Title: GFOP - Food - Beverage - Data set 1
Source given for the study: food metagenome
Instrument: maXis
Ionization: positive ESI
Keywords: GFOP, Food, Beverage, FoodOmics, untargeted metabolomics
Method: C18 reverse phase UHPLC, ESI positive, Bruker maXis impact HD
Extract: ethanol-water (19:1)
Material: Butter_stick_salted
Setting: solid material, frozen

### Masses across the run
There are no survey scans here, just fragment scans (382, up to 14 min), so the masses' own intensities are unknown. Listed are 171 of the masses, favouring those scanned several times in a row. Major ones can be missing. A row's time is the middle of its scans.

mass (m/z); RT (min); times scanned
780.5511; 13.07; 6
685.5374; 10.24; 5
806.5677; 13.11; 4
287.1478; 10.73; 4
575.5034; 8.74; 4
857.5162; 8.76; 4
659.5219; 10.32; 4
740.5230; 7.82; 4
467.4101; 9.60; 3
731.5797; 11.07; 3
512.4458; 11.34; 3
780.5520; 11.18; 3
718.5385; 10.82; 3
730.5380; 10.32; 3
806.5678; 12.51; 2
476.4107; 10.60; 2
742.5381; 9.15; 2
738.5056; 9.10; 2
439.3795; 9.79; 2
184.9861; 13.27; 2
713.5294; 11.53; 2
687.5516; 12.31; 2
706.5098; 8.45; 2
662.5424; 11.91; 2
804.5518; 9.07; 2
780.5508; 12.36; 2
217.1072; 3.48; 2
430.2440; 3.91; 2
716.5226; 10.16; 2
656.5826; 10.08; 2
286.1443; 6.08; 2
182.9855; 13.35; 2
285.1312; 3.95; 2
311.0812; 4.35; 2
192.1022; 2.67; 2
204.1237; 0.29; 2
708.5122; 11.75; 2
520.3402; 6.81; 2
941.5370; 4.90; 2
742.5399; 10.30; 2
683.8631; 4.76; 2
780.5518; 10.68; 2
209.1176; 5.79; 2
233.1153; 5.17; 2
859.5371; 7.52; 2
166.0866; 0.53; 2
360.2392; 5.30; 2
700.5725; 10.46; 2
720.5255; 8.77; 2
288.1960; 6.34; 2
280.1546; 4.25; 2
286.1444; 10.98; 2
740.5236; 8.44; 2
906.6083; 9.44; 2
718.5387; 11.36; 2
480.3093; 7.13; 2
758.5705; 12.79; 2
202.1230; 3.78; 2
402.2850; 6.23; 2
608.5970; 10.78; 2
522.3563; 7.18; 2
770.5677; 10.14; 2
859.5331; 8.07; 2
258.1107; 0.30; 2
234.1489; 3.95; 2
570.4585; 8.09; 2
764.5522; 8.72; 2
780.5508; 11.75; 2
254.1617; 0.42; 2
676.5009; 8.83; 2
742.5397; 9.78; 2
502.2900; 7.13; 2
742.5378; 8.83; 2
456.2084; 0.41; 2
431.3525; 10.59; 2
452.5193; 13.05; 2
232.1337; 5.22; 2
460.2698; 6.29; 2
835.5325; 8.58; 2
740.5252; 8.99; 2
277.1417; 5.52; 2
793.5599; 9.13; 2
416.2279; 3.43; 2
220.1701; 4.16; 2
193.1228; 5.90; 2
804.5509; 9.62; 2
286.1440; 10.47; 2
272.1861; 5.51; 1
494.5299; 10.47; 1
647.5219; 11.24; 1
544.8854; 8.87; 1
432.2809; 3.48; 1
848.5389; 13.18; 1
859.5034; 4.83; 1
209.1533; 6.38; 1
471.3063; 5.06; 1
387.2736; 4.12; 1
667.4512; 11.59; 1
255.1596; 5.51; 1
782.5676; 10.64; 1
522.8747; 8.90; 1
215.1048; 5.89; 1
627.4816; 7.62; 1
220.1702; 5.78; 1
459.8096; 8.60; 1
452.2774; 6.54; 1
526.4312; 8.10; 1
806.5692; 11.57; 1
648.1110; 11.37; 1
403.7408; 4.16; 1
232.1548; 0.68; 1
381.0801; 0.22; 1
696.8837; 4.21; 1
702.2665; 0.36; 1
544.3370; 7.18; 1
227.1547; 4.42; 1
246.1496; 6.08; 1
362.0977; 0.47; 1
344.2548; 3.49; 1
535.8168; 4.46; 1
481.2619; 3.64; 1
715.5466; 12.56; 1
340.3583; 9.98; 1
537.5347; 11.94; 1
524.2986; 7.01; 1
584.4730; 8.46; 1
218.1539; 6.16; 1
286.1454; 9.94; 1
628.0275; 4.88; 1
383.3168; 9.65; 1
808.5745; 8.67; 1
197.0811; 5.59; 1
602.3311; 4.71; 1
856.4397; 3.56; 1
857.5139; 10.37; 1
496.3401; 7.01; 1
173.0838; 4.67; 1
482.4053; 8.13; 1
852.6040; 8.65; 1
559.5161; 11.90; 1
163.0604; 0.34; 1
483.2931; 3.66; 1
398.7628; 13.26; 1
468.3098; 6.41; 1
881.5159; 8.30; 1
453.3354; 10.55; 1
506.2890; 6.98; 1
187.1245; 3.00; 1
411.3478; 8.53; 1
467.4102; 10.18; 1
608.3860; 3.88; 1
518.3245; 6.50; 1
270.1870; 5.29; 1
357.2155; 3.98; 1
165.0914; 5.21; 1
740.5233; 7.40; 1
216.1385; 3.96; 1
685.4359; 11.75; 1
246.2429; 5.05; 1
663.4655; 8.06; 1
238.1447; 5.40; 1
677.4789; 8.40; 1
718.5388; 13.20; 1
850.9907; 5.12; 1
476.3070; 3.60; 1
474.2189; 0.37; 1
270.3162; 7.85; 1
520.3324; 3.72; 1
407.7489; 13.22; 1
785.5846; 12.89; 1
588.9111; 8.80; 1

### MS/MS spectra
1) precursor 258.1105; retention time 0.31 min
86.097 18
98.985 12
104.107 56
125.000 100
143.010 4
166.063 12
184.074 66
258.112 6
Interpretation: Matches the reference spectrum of Glycero-3-phosphocholine. Formula C8H20NO6P, ion [M+H]+, structure C[N+](C)(C)CCOP(=O)([O-])OCC(O)CO. Class: Lipids and lipid-like molecules > Glycerophospholipids.

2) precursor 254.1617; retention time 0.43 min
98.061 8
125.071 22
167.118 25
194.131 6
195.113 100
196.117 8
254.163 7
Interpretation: Tentatively Verpacamide A, NC(N)=NCCCC1NC(=O)C2CCCN2C1=O or a related isomer (C11H19N5O2, [M+H]+). Likely class: Carboxylic acids and derivatives.

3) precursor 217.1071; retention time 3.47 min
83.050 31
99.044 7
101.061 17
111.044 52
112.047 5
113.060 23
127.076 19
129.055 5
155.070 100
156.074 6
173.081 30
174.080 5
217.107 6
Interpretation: [M+H]+ of C10H16O5; best candidate, uncertain: Lactone G (AA-DEG), O=C1CCCCC(=O)OCCOCCO1.
Possible structures for C10H16O5 [M+H]+ (probability): Lactone G (AA-DEG), O=C1CCCCC(=O)OCCOCCO1: 61%; something else: 39%

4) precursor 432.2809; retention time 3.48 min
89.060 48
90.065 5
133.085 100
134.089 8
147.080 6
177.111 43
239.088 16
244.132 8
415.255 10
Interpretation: Likely Nonaethylene glycol, OCCOCCOCCOCCOCCOCCOCCOCCOCCO (C18H38O10, [M+NH4]+). Likely class: Organooxygen compounds. This scan alone may not settle the call.
Possible structures for C18H38O10 [M+NH4]+ (probability): Nonaethylene glycol, OCCOCCOCCOCCOCCOCCOCCOCCOCCO: 73%; something else: 27%

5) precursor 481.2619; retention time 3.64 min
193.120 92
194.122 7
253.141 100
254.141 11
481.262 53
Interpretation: Likely decaethylene glycol, OCCOCCOCCOCCOCCOCCOCCOCCOCCOCCO (C20H42O11, [M+Na]+). Likely class: Organooxygen compounds. Another ion of the same compound would help confirm this.

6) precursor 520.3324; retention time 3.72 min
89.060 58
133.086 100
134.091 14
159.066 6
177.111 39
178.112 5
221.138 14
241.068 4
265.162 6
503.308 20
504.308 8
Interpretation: [M+NH4]+ of C22H46O12: undecaethylene glycol, OCCOCCOCCOCCOCCOCCOCCOCCOCCOCCOCCO. Likely class: Organooxygen compounds.
Possible structures for C22H46O12 [M+NH4]+ (probability): undecaethylene glycol, OCCOCCOCCOCCOCCOCCOCCOCCOCCOCCOCCO: 93%; something else: 7%

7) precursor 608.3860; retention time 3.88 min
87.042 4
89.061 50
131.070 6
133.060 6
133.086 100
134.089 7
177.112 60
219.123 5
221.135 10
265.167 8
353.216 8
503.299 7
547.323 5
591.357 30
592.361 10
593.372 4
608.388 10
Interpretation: Tentative: HO-PEG13-OH (C26H54O14, [M+NH4]+), OCCOCCOCCOCCOCCOCCOCCOCCOCCOCCOCCOCCOCCO, or a close isomer.

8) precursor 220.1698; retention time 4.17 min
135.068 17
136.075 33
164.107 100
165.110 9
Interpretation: Neutral losses: C4H8 to 164.107. [M+H]+ of C14H21NO; best candidate, uncertain: 6-Ethoxy-2,3,4-trimethyl-1,2,3,4-tetrahydroquinoline, CCOc1ccc2c(c1)C(C)CC(C)(C)N2. Likely class: Quinolines and derivatives.
Possible structures for C14H21NO [M+H]+ (probability): 6-Ethoxy-2,3,4-trimethyl-1,2,3,4-tetrahydroquinoline, CCOc1ccc2c(c1)C(C)CC(C)(C)N2: 57%; 8-ethoxy-2,2,4-trimethyl-3,4-dihydro-1H-quinoline, CCOc1cccc2c1NC(C)(C)CC2C: 22%; 7-ethoxy-2,2,4-trimethyl-3,4-dihydro-1H-quinoline, CCOc1ccc2c(c1)NC(C)(C)CC2C: 5%; 7-ethoxy-1,1,3-trimethyl-2,3-dihydroinden-4-amine, CCOc1ccc(N)c2c1C(C)(C)CC2C: 4%; something else: 12%

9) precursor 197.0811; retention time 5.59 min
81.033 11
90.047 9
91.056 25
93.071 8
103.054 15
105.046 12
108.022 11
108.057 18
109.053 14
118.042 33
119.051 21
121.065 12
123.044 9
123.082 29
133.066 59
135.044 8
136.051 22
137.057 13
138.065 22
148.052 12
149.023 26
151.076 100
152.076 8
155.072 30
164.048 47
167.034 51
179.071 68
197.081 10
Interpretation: Neutral losses: H2O to 179.071, C2H2O to 155.072, CH2O2 to 151.076, CH2O2 + H2O to 133.066. Tentatively Xanthoxylin, COc1cc(O)c(C(C)=O)c(OC)c1 or a related isomer (C10H12O4, [M+H]+).

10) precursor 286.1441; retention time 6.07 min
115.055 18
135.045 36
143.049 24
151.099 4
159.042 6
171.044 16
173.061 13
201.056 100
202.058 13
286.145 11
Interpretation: C17H19NO3, seen as [M+H]+. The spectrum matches Piperine, O=C(C=CC=Cc1ccc2c(c1)OCO2)N1CCCCC1 (MSI level 2). Compound class: Alkaloids and derivatives.

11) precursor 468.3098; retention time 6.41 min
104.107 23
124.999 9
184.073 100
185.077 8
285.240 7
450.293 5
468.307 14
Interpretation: Fragment formulas: 184.073 C5H15NO4P+, 124.999 C2H6O4P+, 104.107 C5H14NO+. Level 3: LPC 14:0 | C22H46NO7P | [M+H]+.

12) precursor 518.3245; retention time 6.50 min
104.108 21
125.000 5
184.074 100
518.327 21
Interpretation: lysophosphatidylcholine; LPC 18:3; C26H48NO7P; [M+H]+. Double-bond position and branching are not determined.

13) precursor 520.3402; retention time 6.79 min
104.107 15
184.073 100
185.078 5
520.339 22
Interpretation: Lipid: LPC 18:2 (C26H50NO7P, [M+H]+). The chain is known only by its carbons and double bonds.

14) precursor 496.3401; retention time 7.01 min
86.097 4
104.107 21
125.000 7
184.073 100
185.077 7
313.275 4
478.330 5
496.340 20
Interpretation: Assigned ions: 478.330 C24H49NO6P+, 313.275 C19H37O3+, 184.073 C5H15NO4P+, 125.000 C2H6O4P+, 104.107 C5H14NO+, 86.097 C5H12N+. [M+H]+ of LPC 16:0, C24H50NO7P (rule-based lipid annotation).

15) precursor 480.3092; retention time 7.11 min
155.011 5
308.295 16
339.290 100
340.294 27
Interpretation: lysophosphatidylethanolamine; LPE 18:1; C23H46NO7P; [M+H]+.

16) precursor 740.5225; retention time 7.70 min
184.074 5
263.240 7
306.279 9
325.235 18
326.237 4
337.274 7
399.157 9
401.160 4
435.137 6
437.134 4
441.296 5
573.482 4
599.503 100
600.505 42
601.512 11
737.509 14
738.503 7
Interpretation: phosphatidylethanolamine; PE 36:4; C41H74NO8P; [M+H]+.

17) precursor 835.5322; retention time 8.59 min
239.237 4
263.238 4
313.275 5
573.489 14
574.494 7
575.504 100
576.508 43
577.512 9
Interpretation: A weak lead: PI 34:2, C43H79O13P, [M+H]+.

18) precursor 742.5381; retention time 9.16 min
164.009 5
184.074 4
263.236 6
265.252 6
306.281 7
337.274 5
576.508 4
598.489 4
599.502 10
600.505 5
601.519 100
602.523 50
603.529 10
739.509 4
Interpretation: [M+H]+ of PE 36:3, C41H76NO8P (rule-based lipid annotation). Only the total of carbons and double bonds is known.

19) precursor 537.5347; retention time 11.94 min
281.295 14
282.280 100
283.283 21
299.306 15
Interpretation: Fragment formulas: 299.306 C18H39N2O+, 282.280 C18H36NO+. Tentatively N-[2-(hexadecanoylamino)ethyl]hexadecanamide, CCCCCCCCCCCCCCCC(=O)NCCNC(=O)CCCCCCCCCCCCCCC or a related isomer (C34H68N2O2, [M+H]+). Likely class: Fatty Acyls.

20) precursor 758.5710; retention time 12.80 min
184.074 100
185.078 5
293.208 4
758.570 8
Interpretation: Level 3: PC 34:2 | C42H80NO8P | [M+H]+. Only the total of carbons and double bonds is known.

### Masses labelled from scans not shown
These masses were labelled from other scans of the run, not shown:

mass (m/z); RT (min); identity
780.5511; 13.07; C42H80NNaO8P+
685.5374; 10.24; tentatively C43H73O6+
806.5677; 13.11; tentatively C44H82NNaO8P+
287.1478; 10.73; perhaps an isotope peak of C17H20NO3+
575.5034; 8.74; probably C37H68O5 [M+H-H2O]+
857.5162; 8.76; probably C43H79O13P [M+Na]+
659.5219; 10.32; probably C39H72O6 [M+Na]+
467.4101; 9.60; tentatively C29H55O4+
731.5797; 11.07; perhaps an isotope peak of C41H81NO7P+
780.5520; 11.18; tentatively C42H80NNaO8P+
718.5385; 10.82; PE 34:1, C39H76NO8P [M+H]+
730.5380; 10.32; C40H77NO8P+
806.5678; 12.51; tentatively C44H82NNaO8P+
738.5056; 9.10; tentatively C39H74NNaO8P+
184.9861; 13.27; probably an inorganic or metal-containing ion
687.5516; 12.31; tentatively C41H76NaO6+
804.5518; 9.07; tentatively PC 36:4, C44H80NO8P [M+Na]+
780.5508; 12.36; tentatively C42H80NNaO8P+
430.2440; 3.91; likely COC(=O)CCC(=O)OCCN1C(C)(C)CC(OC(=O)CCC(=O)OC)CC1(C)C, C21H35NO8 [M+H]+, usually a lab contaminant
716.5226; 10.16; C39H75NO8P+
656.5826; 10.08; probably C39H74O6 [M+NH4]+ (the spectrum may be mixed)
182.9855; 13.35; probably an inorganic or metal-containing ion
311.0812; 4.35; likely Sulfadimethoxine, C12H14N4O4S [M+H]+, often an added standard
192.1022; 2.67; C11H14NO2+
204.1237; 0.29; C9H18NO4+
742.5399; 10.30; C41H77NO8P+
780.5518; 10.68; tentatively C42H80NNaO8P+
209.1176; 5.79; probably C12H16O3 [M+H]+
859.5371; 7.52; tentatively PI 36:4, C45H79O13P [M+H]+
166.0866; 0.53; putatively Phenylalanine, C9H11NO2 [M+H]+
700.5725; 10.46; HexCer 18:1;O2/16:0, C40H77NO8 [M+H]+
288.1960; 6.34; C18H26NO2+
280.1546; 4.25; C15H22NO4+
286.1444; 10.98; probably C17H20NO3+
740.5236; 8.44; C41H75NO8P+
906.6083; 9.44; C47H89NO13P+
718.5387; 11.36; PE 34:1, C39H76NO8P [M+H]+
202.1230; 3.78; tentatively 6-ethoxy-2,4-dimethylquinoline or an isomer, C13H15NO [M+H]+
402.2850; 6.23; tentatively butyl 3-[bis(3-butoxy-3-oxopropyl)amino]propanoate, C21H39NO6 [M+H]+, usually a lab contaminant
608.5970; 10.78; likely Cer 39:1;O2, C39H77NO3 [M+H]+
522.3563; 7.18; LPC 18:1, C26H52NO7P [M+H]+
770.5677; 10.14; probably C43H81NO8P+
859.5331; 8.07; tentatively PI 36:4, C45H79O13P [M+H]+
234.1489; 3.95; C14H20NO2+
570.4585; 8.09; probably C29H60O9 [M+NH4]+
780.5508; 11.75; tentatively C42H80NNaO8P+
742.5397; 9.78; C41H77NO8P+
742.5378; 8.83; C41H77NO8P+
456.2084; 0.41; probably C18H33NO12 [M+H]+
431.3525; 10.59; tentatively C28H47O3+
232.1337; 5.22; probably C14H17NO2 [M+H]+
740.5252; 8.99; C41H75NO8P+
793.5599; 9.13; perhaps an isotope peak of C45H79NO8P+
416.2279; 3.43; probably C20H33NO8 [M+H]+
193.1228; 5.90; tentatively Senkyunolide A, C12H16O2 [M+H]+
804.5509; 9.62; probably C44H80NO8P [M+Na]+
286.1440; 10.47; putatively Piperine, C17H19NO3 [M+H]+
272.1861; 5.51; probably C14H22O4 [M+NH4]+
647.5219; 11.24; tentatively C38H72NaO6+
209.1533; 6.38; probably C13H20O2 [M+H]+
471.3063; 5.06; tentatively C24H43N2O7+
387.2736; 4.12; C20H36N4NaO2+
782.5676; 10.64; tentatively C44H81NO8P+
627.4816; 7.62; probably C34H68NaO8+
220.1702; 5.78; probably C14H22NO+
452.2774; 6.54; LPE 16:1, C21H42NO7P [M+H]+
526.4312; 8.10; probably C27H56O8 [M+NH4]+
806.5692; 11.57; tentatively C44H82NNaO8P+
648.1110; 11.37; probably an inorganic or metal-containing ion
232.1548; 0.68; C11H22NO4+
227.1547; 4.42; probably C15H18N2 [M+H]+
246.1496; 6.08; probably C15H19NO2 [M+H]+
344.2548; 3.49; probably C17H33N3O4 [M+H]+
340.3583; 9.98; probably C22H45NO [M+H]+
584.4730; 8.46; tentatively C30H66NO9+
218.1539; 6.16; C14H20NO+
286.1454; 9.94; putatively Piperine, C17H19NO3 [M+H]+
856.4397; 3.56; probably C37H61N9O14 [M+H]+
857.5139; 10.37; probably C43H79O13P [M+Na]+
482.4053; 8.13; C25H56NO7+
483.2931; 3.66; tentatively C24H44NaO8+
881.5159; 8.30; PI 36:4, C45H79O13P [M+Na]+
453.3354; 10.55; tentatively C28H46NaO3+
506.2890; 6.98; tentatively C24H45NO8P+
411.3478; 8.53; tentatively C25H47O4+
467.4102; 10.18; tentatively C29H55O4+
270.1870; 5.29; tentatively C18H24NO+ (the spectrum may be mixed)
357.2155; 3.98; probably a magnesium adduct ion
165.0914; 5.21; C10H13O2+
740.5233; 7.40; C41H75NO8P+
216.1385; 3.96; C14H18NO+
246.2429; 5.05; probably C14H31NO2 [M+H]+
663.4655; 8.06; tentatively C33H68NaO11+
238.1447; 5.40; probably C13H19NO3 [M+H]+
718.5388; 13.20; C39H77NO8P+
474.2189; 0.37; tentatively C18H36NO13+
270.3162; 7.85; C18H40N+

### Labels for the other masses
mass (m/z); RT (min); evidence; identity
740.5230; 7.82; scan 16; PE 36:4, C41H74NO8P [M+H]+
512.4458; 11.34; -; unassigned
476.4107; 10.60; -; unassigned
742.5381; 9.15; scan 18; PE 36:3, C41H76NO8P [M+H]+
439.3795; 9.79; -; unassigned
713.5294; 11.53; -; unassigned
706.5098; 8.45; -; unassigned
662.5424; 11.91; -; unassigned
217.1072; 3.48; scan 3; tentatively Lactone G (AA-DEG), C10H16O5 [M+H]+, usually a lab contaminant
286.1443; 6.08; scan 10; putatively Piperine, C17H19NO3 [M+H]+
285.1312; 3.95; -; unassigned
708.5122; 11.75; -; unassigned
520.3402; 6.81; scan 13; LPC 18:2, C26H50NO7P [M+H]+
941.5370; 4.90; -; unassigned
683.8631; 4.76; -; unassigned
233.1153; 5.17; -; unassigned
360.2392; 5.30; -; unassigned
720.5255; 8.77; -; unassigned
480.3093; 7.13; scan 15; LPE 18:1, C23H46NO7P [M+H]+
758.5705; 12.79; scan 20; PC 34:2, C42H80NO8P [M+H]+
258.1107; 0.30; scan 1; putatively Glycero-3-phosphocholine, C8H20NO6P [M+H]+
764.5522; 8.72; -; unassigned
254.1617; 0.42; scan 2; tentatively Verpacamide A or an isomer, C11H19N5O2 [M+H]+
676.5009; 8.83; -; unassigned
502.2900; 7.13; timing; probably [M+Na]+ of the molecule that gives 480.3093 (LPE 18:1)
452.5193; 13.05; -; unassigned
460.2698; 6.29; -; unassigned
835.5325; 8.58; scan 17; tentatively PI 34:2, C43H79O13P [M+H]+
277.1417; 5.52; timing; probably [M+Na]+ of the molecule that gives 272.1861 (C14H22O4)
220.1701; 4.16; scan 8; tentatively 6-Ethoxy-2,3,4-trimethyl-1,2,3,4-tetrahydroquinoline, C14H21NO [M+H]+, usually a lab contaminant
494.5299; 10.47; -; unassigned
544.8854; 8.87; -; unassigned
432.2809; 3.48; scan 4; likely Nonaethylene glycol, C18H38O10 [M+NH4]+, usually a lab contaminant
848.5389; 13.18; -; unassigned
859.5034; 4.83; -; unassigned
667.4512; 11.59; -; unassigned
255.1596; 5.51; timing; probably [M+H]+ of the molecule that gives 272.1861 (C14H22O4)
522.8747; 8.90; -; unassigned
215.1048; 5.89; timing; probably [M+Na]+ of the molecule that gives 193.1228 (tentatively Senkyunolide A)
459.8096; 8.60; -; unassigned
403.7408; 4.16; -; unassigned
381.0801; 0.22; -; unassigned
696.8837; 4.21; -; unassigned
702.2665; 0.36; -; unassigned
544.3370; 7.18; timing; probably [M+Na]+ of the molecule that gives 522.3563 (LPC 18:1)
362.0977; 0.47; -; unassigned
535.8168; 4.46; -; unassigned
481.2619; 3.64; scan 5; likely decaethylene glycol, C20H42O11 [M+Na]+, usually a lab contaminant
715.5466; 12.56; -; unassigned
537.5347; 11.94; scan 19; tentatively N-[2-(hexadecanoylamino)ethyl]hexadecanamide or an isomer, C34H68N2O2 [M+H]+, usually a lab contaminant
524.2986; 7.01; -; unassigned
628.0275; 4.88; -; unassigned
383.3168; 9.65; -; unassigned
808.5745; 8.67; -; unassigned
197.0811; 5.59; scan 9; tentatively Xanthoxylin or an isomer, C10H12O4 [M+H]+
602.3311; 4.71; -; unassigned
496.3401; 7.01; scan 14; LPC 16:0, C24H50NO7P [M+H]+
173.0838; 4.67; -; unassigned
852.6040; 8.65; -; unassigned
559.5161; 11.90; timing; probably [M+Na]+ of the molecule that gives 537.5347 (tentatively N-[2-(hexadecanoylamino)ethyl]hexadecanamide or an isomer), usually a lab contaminant
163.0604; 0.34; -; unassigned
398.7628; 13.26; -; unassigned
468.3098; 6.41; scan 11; LPC 14:0, C22H46NO7P [M+H]+
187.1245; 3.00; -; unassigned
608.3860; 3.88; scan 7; tentatively HO-PEG13-OH or an isomer, C26H54O14 [M+NH4]+, usually a lab contaminant
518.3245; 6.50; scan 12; LPC 18:3, C26H48NO7P [M+H]+
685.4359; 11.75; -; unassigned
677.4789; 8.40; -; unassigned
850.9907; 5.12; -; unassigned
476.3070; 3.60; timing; probably [M+NH4]+ of the molecule that gives 481.2619 (likely decaethylene glycol), usually a lab contaminant
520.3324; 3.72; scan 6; undecaethylene glycol, C22H46O12 [M+NH4]+, usually a lab contaminant
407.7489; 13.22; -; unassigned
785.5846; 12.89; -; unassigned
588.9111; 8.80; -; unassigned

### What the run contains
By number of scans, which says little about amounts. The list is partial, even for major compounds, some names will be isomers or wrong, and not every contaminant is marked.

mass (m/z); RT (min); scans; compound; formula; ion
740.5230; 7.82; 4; PE 36:4; C41H74NO8P; [M+H]+
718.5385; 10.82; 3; PE 34:1; C39H76NO8P; [M+H]+
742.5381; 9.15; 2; PE 36:3; C41H76NO8P; [M+H]+
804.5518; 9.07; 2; tentatively PC 36:4; C44H80NO8P; [M+Na]+
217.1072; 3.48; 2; tentatively Lactone G (AA-DEG), usually a lab contaminant; C10H16O5; [M+H]+
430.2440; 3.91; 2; likely COC(=O)CCC(=O)OCCN1C(C)(C)CC(OC(=O)CCC(=O)OC)CC1(C)C, usually a lab contaminant; C21H35NO8; [M+H]+
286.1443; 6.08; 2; putatively Piperine; C17H19NO3; [M+H]+
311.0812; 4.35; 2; likely Sulfadimethoxine, often an added standard; C12H14N4O4S; [M+H]+
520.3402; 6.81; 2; LPC 18:2; C26H50NO7P; [M+H]+
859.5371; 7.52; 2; tentatively PI 36:4; C45H79O13P; [M+H]+
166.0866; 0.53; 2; putatively Phenylalanine; C9H11NO2; [M+H]+
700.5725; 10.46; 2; HexCer 18:1;O2/16:0; C40H77NO8; [M+H]+
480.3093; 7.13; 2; LPE 18:1; C23H46NO7P; [M+H]+
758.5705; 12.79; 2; PC 34:2; C42H80NO8P; [M+H]+
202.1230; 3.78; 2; tentatively 6-ethoxy-2,4-dimethylquinoline or an isomer; C13H15NO; [M+H]+
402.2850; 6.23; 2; tentatively butyl 3-[bis(3-butoxy-3-oxopropyl)amino]propanoate, usually a lab contaminant; C21H39NO6; [M+H]+
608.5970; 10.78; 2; likely Cer 39:1;O2; C39H77NO3; [M+H]+
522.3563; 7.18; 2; LPC 18:1; C26H52NO7P; [M+H]+
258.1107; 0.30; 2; putatively Glycero-3-phosphocholine; C8H20NO6P; [M+H]+
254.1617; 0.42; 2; tentatively Verpacamide A or an isomer; C11H19N5O2; [M+H]+
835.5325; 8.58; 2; tentatively PI 34:2; C43H79O13P; [M+H]+
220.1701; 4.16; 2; tentatively 6-Ethoxy-2,3,4-trimethyl-1,2,3,4-tetrahydroquinoline, usually a lab contaminant; C14H21NO; [M+H]+
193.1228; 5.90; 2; tentatively Senkyunolide A; C12H16O2; [M+H]+
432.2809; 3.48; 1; likely Nonaethylene glycol, usually a lab contaminant; C18H38O10; [M+NH4]+
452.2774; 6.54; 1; LPE 16:1; C21H42NO7P; [M+H]+
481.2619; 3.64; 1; likely decaethylene glycol, usually a lab contaminant; C20H42O11; [M+Na]+
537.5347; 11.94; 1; tentatively N-[2-(hexadecanoylamino)ethyl]hexadecanamide or an isomer, usually a lab contaminant; C34H68N2O2; [M+H]+
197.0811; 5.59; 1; tentatively Xanthoxylin or an isomer; C10H12O4; [M+H]+
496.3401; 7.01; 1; LPC 16:0; C24H50NO7P; [M+H]+
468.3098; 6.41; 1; LPC 14:0; C22H46NO7P; [M+H]+
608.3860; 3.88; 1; tentatively HO-PEG13-OH or an isomer, usually a lab contaminant; C26H54O14; [M+NH4]+
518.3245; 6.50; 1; LPC 18:3; C26H48NO7P; [M+H]+
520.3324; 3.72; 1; undecaethylene glycol, usually a lab contaminant; C22H46O12; [M+NH4]+